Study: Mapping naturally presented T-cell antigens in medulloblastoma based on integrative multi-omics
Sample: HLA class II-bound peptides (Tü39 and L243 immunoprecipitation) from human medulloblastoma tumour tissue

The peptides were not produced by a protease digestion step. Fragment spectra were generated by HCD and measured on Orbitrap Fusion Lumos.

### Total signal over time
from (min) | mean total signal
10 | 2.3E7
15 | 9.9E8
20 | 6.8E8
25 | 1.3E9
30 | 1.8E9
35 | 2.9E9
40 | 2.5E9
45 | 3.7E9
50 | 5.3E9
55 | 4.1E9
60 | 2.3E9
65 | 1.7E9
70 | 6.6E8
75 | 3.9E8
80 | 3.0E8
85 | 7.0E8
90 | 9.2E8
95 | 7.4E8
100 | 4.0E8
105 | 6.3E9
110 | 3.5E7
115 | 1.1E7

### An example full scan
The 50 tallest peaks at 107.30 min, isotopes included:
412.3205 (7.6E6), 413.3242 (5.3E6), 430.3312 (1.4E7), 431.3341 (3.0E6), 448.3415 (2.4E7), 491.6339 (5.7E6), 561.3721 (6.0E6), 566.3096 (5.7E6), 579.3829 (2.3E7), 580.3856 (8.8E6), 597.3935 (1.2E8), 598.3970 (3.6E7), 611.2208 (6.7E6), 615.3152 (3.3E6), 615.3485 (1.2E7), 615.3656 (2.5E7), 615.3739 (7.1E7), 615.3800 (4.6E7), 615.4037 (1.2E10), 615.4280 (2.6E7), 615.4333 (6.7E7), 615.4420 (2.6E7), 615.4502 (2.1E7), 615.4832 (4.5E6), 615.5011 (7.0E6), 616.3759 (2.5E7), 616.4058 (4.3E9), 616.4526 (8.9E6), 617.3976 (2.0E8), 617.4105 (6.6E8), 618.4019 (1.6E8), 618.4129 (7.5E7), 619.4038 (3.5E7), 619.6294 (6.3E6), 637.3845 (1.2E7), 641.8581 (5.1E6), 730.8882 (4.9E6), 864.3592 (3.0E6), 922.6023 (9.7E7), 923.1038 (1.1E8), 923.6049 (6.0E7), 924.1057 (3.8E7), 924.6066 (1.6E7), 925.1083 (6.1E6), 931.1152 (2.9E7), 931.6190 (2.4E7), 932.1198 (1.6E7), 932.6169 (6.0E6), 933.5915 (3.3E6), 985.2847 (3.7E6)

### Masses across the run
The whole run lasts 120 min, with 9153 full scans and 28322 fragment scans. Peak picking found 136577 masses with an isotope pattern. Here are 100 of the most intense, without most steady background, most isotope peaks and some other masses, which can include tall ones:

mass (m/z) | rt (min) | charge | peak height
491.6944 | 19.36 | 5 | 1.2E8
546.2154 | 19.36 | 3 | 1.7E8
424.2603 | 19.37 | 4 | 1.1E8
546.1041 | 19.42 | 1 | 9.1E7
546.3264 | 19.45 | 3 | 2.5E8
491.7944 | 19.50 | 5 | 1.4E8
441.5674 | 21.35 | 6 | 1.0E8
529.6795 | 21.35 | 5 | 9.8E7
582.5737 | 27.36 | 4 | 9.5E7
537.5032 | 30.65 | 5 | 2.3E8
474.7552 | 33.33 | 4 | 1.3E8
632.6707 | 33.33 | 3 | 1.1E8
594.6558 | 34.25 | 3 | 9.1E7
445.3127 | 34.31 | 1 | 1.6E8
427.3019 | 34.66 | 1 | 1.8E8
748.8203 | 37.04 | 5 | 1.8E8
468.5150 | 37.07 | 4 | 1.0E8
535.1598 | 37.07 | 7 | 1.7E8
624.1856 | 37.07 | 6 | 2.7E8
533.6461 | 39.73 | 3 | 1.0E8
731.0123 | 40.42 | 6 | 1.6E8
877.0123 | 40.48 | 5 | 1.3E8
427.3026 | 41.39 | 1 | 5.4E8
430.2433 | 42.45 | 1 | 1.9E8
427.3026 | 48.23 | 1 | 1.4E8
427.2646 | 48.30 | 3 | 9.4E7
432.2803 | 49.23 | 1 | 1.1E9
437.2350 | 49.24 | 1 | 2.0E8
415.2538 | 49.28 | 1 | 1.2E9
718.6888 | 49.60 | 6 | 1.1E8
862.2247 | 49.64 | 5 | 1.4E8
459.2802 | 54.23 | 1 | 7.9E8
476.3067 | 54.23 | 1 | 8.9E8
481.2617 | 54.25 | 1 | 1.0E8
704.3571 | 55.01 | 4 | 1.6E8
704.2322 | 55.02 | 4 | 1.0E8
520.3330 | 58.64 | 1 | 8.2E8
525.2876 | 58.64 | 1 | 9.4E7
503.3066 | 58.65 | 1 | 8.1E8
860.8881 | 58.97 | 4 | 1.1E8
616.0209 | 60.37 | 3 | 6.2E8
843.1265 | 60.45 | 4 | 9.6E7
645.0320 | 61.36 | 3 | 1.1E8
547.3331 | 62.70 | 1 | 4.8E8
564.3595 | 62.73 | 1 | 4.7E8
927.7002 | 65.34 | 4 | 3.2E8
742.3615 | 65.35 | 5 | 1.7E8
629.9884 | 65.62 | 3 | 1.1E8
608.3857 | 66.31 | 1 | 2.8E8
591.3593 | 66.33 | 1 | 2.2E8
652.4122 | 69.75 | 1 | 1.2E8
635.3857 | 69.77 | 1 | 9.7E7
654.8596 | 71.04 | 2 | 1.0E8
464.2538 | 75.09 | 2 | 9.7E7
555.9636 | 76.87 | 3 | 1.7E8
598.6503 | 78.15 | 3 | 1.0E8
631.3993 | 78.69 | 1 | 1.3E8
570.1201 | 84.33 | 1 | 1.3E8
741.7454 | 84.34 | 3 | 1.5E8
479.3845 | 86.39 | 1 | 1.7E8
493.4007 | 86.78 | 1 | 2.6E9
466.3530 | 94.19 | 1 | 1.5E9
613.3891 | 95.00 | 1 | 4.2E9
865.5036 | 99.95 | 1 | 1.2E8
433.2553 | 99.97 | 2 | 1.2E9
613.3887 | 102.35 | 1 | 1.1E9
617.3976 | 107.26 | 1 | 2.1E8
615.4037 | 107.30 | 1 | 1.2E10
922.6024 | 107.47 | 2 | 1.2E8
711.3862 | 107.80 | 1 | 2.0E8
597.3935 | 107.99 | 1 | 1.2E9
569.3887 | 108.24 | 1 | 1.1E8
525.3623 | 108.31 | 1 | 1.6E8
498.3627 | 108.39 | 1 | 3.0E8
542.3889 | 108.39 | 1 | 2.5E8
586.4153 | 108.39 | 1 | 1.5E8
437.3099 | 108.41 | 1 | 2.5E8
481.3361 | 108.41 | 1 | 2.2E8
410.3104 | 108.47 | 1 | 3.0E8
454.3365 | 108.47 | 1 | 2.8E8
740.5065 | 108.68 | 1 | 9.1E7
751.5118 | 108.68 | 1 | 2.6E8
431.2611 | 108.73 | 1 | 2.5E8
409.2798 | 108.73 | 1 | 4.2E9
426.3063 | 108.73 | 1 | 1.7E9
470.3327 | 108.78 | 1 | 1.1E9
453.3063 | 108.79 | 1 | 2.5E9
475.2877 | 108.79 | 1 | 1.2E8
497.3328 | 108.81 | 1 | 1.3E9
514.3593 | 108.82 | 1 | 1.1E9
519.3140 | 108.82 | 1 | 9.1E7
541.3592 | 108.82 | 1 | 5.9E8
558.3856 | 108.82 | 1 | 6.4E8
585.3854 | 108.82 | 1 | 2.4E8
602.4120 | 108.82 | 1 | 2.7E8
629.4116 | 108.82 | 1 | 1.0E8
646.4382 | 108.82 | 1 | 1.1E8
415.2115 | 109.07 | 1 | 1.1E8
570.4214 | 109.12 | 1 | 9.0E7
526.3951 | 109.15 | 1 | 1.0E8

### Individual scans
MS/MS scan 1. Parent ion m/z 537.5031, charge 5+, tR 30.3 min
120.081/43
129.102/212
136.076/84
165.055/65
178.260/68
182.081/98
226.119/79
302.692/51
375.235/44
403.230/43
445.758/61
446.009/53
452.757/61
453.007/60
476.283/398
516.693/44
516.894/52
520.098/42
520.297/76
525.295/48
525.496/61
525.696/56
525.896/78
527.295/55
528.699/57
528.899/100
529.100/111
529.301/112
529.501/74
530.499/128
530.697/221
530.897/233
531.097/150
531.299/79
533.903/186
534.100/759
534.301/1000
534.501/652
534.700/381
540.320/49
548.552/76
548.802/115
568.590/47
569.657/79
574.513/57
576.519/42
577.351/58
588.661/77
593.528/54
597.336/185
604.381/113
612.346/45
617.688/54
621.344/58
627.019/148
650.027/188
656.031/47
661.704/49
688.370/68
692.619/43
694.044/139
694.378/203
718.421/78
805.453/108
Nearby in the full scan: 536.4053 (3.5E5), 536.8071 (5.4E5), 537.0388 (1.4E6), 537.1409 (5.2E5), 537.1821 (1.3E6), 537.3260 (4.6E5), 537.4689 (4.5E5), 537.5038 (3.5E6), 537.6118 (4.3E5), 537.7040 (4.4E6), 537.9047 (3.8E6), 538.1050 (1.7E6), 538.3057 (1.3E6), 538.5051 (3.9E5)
Potential peptides:
1. VQRLTYRRRLSYNTASNKTRLS 0.90
Protein: Large ribosomal subunit protein eL34 (RPL34, P49207)
Fragment matches:
- Imm-Y, 136.076
- y5++, 302.692
- y3+, 375.235
- y7++, 403.230
- y4+, 476.283
- p-H2O^5, 533.903
- p-NH3^5, 534.100
- internal RLTY, 534.301
- b13+++, 569.657
- y5+, 604.381
- b15+++, 627.019
- b16+++, 656.031
- b17+++, 694.044
- b17+++ 13C, 694.378
- y6+, 718.421
- y7+, 805.453

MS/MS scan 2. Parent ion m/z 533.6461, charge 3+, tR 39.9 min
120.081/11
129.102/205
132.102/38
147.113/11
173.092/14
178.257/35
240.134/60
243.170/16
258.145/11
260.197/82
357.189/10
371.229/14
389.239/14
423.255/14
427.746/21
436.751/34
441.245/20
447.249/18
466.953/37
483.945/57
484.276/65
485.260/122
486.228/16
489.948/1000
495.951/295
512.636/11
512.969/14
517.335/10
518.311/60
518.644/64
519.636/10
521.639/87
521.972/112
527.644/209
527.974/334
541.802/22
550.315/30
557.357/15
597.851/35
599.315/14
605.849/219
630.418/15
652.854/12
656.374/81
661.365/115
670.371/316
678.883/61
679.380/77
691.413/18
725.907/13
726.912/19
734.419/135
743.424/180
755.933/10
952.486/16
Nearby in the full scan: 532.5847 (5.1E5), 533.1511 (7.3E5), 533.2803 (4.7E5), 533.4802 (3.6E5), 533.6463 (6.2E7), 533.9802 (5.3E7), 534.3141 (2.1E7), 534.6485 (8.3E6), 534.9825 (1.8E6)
Potential peptides:
1. AEREIVRDIKEKL 0.99
Protein: Actin, cytoplasmic 2 (ACTG1, P63261) (or a close relative)
Fragment matches:
- y1+, 132.102
- a2+, 173.092
- y2-NH3+, 243.170
- y2+, 260.197
- b3+, 357.189
- y3-H2O+, 371.229
- y3+, 389.239
- b7++, 427.746
- y11+++, 466.953
- b8++, 485.260
- b4+, 486.228
- y4+, 517.335
- p-H2O+++, 527.644
- p-NH3+++, 527.974
- b9++, 541.802
- y9++, 557.357
- b5+, 599.315
- b10++, 605.849
- y5+, 630.418
- b11-H2O++, 661.365
- b11++, 670.371
- y11-NH3++, 691.413
- b12-NH3++, 725.907
- b12++, 734.419
- y12-NH3++, 755.933
- b8-NH3+, 952.486

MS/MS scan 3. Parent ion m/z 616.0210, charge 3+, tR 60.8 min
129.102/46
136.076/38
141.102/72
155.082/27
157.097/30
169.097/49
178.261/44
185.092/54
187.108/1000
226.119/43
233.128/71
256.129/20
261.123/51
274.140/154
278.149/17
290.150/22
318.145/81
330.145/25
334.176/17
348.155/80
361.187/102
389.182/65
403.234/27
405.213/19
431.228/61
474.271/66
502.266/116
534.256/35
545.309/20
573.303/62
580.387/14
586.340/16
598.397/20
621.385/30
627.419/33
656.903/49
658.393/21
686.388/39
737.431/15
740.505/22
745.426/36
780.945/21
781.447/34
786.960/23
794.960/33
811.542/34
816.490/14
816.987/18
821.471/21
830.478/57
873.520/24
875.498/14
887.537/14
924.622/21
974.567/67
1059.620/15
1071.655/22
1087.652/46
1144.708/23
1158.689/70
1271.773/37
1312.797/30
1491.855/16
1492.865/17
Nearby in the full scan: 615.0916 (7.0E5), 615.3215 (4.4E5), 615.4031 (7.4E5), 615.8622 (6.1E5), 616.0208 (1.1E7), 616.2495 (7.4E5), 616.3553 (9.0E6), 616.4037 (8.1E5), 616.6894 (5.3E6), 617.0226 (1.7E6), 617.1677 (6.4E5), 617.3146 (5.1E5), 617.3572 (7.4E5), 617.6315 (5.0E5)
Potential peptides:
1. APGYLAITKKVAVPYSPA 0.99
Protein: Carboxypeptidase E (CPE, P16870)
Fragment matches:
- Imm-Y, 136.076
- a2+, 141.102
- internal PG, 155.082
- internal SP-CO, 157.097
- b2+, 169.097
- internal SP, 185.092
- y2+, 187.108
- b3+, 226.119
- internal PY-CO, 233.128
- y3-H2O+, 256.129
- internal PY, 261.123
- y3+, 274.140
- internal PGY, 318.145
- internal PYS-H2O, 330.145
- internal GYL, 334.176
- internal PYS, 348.155
- a4+, 361.187
- b4+, 389.182
- internal GYLA, 405.213
- internal PGYL, 431.228
- a5+, 474.271
- b5+, 502.266
- y5+, 534.256
- a6+, 545.309
- b6+, 573.303
- b13++, 656.903
- a7+, 658.393
- b7+, 686.388
- b15++, 786.960
- b16-H2O++, 821.471
- b16++, 830.478
- y10+, 1059.620
- b13+, 1312.797

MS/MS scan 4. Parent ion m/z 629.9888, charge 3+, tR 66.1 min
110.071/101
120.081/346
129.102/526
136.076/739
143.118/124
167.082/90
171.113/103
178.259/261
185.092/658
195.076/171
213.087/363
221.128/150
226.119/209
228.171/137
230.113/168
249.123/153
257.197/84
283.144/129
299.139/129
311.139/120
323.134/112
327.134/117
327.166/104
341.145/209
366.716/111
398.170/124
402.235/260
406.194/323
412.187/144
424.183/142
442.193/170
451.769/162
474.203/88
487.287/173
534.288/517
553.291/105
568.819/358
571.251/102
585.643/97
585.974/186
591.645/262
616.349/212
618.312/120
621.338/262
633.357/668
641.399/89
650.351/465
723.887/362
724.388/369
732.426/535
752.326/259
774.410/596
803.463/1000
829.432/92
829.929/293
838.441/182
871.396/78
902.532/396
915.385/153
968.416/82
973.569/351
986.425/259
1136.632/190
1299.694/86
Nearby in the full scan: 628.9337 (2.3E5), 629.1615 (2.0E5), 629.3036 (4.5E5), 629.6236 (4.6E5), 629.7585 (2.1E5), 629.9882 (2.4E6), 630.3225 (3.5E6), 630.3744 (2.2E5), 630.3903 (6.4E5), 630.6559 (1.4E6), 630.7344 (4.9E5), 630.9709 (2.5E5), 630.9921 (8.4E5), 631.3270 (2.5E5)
Potential peptides:
1. DPQTFYYAVAVVKKDSG 0.99
Protein: Serotransferrin (TF, P02787)
Fragment matches:
- Imm-F, 120.081
- Imm-Y, 136.076
- internal AV-CO, 143.118
- internal AV, 171.113
- a2+, 185.092
- b2-H2O+, 195.076
- b2+, 213.087
- internal TF-CO, 221.128
- internal PQ, 226.119
- internal VK, 228.171
- internal QT, 230.113
- internal TF, 249.123
- internal KK, 257.197
- internal FY-CO, 283.144
- internal YY-CO, 299.139
- internal FY, 311.139
- b3-H2O+, 323.134
- internal YY, 327.134
- internal PQT, 327.166
- b3+, 341.145
- y7++, 366.716
- internal YYA, 398.170
- y8++, 402.235
- y4+, 406.194
- internal TFY, 412.187
- b4-H2O+, 424.183
- b4+, 442.193
- y9++, 451.769
- internal FYY, 474.203
- y10++, 487.287
- y5+, 534.288
- y11++, 568.819
- b5-H2O+, 571.251
- y16+++, 591.645
- y6+, 633.357
- y12++, 650.351
- y13++, 723.887
- y13++ 13C, 724.388
- y7+, 732.426
- b6+, 752.326
- y14++, 774.410
- y8+, 803.463
- y15-H2O++, 829.432
- y15-NH3++, 829.929
- y15++, 838.441
- y9+, 902.532
- b7+, 915.385
- b8-H2O+, 968.416
- y10+, 973.569
- b8+, 986.425
- y11+, 1136.632
- y12+, 1299.694

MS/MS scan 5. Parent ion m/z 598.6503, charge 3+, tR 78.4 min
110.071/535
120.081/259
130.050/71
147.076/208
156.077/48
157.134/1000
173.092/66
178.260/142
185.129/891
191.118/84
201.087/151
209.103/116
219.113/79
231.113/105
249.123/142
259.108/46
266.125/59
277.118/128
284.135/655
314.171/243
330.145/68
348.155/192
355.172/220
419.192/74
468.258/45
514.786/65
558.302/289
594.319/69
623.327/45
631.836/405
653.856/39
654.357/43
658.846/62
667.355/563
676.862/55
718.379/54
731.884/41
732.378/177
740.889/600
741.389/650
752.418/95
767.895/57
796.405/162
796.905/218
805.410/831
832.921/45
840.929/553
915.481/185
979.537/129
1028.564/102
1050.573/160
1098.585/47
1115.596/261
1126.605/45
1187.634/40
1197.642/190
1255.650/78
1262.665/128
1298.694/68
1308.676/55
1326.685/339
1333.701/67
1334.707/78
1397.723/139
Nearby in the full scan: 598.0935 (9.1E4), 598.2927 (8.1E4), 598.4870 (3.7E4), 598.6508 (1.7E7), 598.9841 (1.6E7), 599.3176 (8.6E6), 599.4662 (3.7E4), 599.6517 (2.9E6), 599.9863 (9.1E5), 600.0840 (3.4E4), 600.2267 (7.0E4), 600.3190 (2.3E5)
Potential peptides:
1. LAEFAFSLYRQLAHQ 0.99
Protein: Alpha-1-antitrypsin (SERPINA1, P01009)
Fragment matches:
- Imm-H, 110.071
- Imm-F, 120.081
- y1-NH3+, 130.050
- y1+, 147.076
- a2+, 157.134
- internal AE-CO, 173.092
- b2+, 185.129
- internal FA-CO, 191.118
- internal AE, 201.087
- internal AH, 209.103
- internal FA, 219.113
- internal EF-CO, 249.123
- internal EF-H2O, 259.108
- y2-H2O+, 266.125
- internal EF, 277.118
- y2+, 284.135
- b3+, 314.171
- internal AEF-H2O, 330.145
- internal AEF, 348.155
- y3+, 355.172
- internal AEFA, 419.192
- y4+, 468.258
- y8++, 514.786
- y9++, 558.302
- y10-NH3++, 623.327
- y10++, 631.836
- y11-NH3++, 658.846
- y11++, 667.355
- y12-H2O++, 731.884
- y12-NH3++, 732.378
- y12++, 740.889
- y12++ 13C, 741.389
- y6+, 752.418
- y13-H2O++, 796.405
- y13-H2O++ 13C, 796.905
- y13++, 805.410
- y14++, 840.929
- y7+, 915.481
- y8+, 1028.564
- y9+, 1115.596
- y10+, 1262.665
- a11+, 1298.694
- b11-H2O+, 1308.676
- b11+, 1326.685
- y11+, 1333.701
- y11+ 13C, 1334.707

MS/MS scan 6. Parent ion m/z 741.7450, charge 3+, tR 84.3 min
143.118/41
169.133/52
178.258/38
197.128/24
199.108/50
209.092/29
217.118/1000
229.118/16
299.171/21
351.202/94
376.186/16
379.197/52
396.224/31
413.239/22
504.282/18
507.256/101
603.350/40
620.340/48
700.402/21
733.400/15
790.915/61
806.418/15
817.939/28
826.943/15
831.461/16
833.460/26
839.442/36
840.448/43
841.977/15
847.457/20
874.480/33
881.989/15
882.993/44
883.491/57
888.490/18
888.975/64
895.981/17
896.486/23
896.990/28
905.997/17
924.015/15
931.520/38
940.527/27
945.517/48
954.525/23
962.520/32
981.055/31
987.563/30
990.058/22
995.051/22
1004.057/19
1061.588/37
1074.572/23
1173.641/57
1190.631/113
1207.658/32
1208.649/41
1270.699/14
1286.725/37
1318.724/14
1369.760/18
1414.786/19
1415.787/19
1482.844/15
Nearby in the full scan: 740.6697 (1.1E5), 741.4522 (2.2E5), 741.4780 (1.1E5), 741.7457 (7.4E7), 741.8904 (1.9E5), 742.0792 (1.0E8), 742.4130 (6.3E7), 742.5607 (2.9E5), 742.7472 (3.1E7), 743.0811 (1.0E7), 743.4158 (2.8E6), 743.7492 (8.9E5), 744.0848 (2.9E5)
Potential peptides:
1. EPGLQIWRVEKFDLVPVPT 0.90
Protein: Gelsolin (GSN, P06396)
Fragment matches:
- internal VP-CO, 169.133
- internal VP, 197.128
- a2+, 199.108
- b2-H2O+, 209.092
- y2+, 217.118
- internal VE, 229.118
- internal GLQ, 299.171
- internal FDL, 376.186
- b4-H2O+, 379.197
- internal PGLQ, 396.224
- y4+, 413.239
- internal VEKF, 504.282
- b5-H2O+, 507.256
- b6-H2O+, 620.340
- y12++, 700.402
- b12-H2O++, 733.400
- b13-H2O++, 790.915
- b7-H2O+, 806.418
- b14-H2O++, 847.457
- b15-H2O++, 896.990
- b15++, 905.997
- b16-H2O++, 945.517
- b16++, 954.525
- b8-H2O+, 962.520
- y17-H2O++, 990.058
- b17-H2O++, 995.051
- b17++, 1004.057
- b9-H2O+, 1061.588
- b10-H2O+, 1190.631
- b10+, 1208.649
- b11-H2O+, 1318.724

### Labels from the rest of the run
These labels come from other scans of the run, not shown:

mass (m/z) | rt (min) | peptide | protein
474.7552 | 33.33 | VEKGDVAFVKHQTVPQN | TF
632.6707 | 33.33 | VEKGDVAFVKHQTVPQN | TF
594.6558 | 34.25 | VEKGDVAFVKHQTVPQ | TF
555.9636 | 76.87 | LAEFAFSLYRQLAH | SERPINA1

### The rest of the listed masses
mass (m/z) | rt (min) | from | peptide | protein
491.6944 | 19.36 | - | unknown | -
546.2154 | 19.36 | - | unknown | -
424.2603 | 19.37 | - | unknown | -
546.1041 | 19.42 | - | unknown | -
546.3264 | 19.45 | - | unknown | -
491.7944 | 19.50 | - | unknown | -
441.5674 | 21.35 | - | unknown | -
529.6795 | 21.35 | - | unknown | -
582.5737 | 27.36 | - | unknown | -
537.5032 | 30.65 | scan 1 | VQRLTYRRRLSYNTASNKTRLS | RPL34
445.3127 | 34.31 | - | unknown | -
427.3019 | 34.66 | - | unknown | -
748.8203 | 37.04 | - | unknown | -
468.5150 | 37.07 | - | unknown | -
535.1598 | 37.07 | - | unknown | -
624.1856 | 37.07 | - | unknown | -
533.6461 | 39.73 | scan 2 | AEREIVRDIKEKL | ACTG1 (or a close relative)
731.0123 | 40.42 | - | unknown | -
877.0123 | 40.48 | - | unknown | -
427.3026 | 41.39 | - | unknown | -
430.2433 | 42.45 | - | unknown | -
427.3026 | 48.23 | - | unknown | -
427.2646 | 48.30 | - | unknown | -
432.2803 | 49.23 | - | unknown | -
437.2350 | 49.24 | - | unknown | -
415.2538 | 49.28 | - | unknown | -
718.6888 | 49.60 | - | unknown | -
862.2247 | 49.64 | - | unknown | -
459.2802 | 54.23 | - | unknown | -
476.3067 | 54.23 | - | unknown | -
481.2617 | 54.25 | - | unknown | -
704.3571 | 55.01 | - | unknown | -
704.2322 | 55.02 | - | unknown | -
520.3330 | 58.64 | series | probably a PEG-type polymer or detergent, in a series with steps of C2H4O | -
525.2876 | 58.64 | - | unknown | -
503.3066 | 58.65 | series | probably a PEG-type polymer or detergent, in a series with steps of C2H4O | -
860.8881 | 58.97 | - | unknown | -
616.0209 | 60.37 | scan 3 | APGYLAITKKVAVPYSPA | CPE
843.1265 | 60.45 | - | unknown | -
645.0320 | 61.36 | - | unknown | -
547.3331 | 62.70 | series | probably a PEG-type polymer or detergent, in a series with steps of C2H4O | -
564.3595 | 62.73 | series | probably a PEG-type polymer or detergent, in a series with steps of C2H4O | -
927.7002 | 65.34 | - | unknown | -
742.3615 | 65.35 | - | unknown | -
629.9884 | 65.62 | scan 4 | DPQTFYYAVAVVKKDSG | TF
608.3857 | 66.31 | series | probably a PEG-type polymer or detergent, in a series with steps of C2H4O | -
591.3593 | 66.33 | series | probably a PEG-type polymer or detergent, in a series with steps of C2H4O | -
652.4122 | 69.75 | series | probably a PEG-type polymer or detergent, in a series with steps of C2H4O | -
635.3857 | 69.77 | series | probably a PEG-type polymer or detergent, in a series with steps of C2H4O | -
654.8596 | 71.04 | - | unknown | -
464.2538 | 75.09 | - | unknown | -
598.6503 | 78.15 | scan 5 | LAEFAFSLYRQLAHQ | SERPINA1
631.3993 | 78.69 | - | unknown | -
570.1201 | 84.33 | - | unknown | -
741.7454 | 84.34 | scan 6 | EPGLQIWRVEKFDLVPVPT | GSN
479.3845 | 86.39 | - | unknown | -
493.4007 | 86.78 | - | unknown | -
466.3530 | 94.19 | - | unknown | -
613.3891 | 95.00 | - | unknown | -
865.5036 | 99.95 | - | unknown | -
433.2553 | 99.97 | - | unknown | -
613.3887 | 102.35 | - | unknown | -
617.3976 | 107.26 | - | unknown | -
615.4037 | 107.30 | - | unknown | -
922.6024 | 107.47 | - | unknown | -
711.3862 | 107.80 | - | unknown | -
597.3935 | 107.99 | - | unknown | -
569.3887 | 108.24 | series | probably a PEG-type polymer or detergent, in a series with steps of C2H4O | -
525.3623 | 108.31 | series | probably a PEG-type polymer or detergent, in a series with steps of C2H4O | -
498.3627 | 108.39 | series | probably a PEG-type polymer or detergent, in a series with steps of C2H4O | -
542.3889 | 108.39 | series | probably a PEG-type polymer or detergent, in a series with steps of C2H4O | -
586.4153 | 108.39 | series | probably a PEG-type polymer or detergent, in a series with steps of C2H4O | -
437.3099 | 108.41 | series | probably a PEG-type polymer or detergent, in a series with steps of C2H4O | -
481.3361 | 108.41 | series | probably a PEG-type polymer or detergent, in a series with steps of C2H4O | -
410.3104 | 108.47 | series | probably a PEG-type polymer or detergent, in a series with steps of C2H4O | -
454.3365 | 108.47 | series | probably a PEG-type polymer or detergent, in a series with steps of C2H4O | -
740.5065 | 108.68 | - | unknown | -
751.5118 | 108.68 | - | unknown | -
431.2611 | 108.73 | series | probably a PEG-type polymer or detergent, in a series with steps of C2H4O | -
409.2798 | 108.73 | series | probably a PEG-type polymer or detergent, in a series with steps of C2H4O | -
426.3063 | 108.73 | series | probably a PEG-type polymer or detergent, in a series with steps of C2H4O | -
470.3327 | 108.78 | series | probably a PEG-type polymer or detergent, in a series with steps of C2H4O | -
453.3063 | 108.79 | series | probably a PEG-type polymer or detergent, in a series with steps of C2H4O | -
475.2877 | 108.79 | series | probably a PEG-type polymer or detergent, in a series with steps of C2H4O | -
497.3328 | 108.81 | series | probably a PEG-type polymer or detergent, in a series with steps of C2H4O | -
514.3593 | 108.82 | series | probably a PEG-type polymer or detergent, in a series with steps of C2H4O | -
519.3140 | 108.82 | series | probably a PEG-type polymer or detergent, in a series with steps of C2H4O | -
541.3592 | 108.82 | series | probably a PEG-type polymer or detergent, in a series with steps of C2H4O | -
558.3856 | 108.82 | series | probably a PEG-type polymer or detergent, in a series with steps of C2H4O | -
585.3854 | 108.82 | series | probably a PEG-type polymer or detergent, in a series with steps of C2H4O | -
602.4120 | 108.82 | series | probably a PEG-type polymer or detergent, in a series with steps of C2H4O | -
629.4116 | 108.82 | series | probably a PEG-type polymer or detergent, in a series with steps of C2H4O | -
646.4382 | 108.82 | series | probably a PEG-type polymer or detergent, in a series with steps of C2H4O | -
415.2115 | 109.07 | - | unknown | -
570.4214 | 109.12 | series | probably a PEG-type polymer or detergent, in a series with steps of C2H4O | -
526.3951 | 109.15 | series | probably a PEG-type polymer or detergent, in a series with steps of C2H4O | -

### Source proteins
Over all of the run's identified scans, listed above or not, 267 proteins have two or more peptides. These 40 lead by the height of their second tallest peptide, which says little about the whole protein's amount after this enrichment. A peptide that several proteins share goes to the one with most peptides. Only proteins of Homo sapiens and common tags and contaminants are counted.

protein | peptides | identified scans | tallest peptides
Serotransferrin (TF, P02787) | 38 | 126 | 1.3E8 1.1E8 9.1E7
Alpha-1-antitrypsin (SERPINA1, P01009) | 23 | 128 | 1.7E8 1.0E8 7.6E6
Carboxypeptidase E (CPE, P16870) | 11 | 53 | 6.2E8 8.9E7 7.2E7
Large ribosomal subunit protein eL34 (RPL34, P49207) | 17 | 54 | 2.3E8 7.2E7 4.5E7
Testican-2 (SPOCK2, Q92563) | 5 | 20 | 7.8E7 5.6E7 4.6E6
Hemoglobin subunit alpha (HBA1, P69905) | 28 | 114 | 6.8E7 5.5E7 4.2E7
Hemoglobin subunit beta (HBB, P68871) | 14 | 44 | 5.3E7 5.3E7 2.9E7
26S proteasome non-ATPase regulatory subunit 2 (PSMD2, Q13200) | 21 | 57 | 2.4E7 2.3E7 1.0E7
Transcription initiation factor TFIID subunit 9B (TAF9B, Q9HBM6) | 4 | 67 | 2.7E7 2.2E7 1.0E6
Albumin (ALB, P02768) | 11 | 37 | 3.1E7 2.0E7 7.7E6
Actin, cytoplasmic 2 (ACTG1, P63261) | 11 | 31 | 1.0E8 1.9E7 2.5E6
Gelsolin (GSN, P06396) | 32 | 86 | 1.5E8 1.7E7 8.5E6
Calsyntenin-1 (CLSTN1, O94985) | 8 | 14 | 1.8E7 1.7E7 2.8E6
Large ribosomal subunit protein eL39 (RPL39, P62891) | 7 | 17 | 1.7E7 1.5E7 1.1E7
Stabilin-1 (STAB1, Q9NY15) | 10 | 47 | 1.6E7 1.4E7 1.2E7
Dihydropyrimidinase-related protein 2 (DPYSL2, Q16555) | 4 | 26 | 3.7E7 1.4E7 1.2E7
Cofilin-1 (CFL1, P23528) | 23 | 47 | 1.5E7 1.3E7 8.6E6
Myristoylated alanine-rich C-kinase substrate (MARCKS, P29966) | 16 | 36 | 1.9E7 1.3E7 4.3E6
Transcription initiation factor TFIID subunit 9 (TAF9, Q16594) | 4 | 47 | 1.4E7 1.1E7 3.3E5
Alpha-2-macroglobulin (A2M, P01023) | 15 | 29 | 2.9E7 1.0E7 6.5E6
Myosin light polypeptide 6 (MYL6, P60660) | 15 | 136 | 1.2E7 9.9E6 3.4E6
Complement C3 (C3, P01024) | 22 | 36 | 1.1E7 9.5E6 7.3E6
Glyceraldehyde-3-phosphate dehydrogenase (GAPDH, P04406) | 6 | 15 | 9.6E6 8.7E6 5.1E6
Inter-alpha-trypsin inhibitor heavy chain H5 (ITIH5, Q86UX2) | 9 | 25 | 2.4E7 7.9E6 5.4E6
Kininogen-1 (KNG1, P01042) | 13 | 32 | 7.8E6 7.8E6 6.9E6
Dihydropyrimidinase-related protein 3 (DPYSL3, Q14195) | 6 | 24 | 4.6E7 7.6E6 4.0E6
Dihydropyrimidinase-related protein 1 (CRMP1, Q14194) | 3 | 11 | 2.4E7 7.2E6 6.7E6
Cathepsin B (CTSB, P07858) | 14 | 58 | 1.1E7 7.0E6 4.7E6
CLIP-associating protein 2 (CLASP2, O75122) | 6 | 21 | 2.2E7 6.8E6 4.9E6
Endoplasmic reticulum-Golgi intermediate compartment protein 1 (ERGIC1, Q969X5) | 3 | 5 | 8.5E6 6.4E6 1.4E6
Phosphoglycerate kinase 1 (PGK1, P00558) | 8 | 22 | 2.1E7 6.3E6 3.8E6
Pigment epithelium-derived factor (SERPINF1, P36955) | 5 | 12 | 1.1E7 6.0E6 2.2E6
Protein NDRG4 (NDRG4, Q9ULP0) | 10 | 19 | 1.4E7 5.7E6 4.9E6
Cerebellin-1 (CBLN1, P23435) | 3 | 5 | 9.5E6 5.4E6 1.1E6
Transforming growth factor-beta-induced protein ig-h3 (TGFBI, Q15582) | 15 | 34 | 1.5E7 5.2E6 4.6E6
Complement C4-A (C4A, P0C0L4) (or a close relative) | 5 | 11 | 8.7E6 5.0E6 3.1E5
Leucyl-cystinyl aminopeptidase (LNPEP, Q9UIQ6) | 3 | 7 | 6.5E6 4.9E6 4.2E6
Ubiquitin carboxyl-terminal hydrolase isozyme L1 (UCHL1, P09936) | 17 | 44 | 5.6E6 4.6E6 3.9E6
Nesprin-2 (SYNE2, Q8WXH0) | 8 | 14 | 7.1E6 4.6E6 4.6E6
Microtubule cross-linking factor 2 (MTCL2, O94964) | 2 | 7 | 7.9E6 4.6E6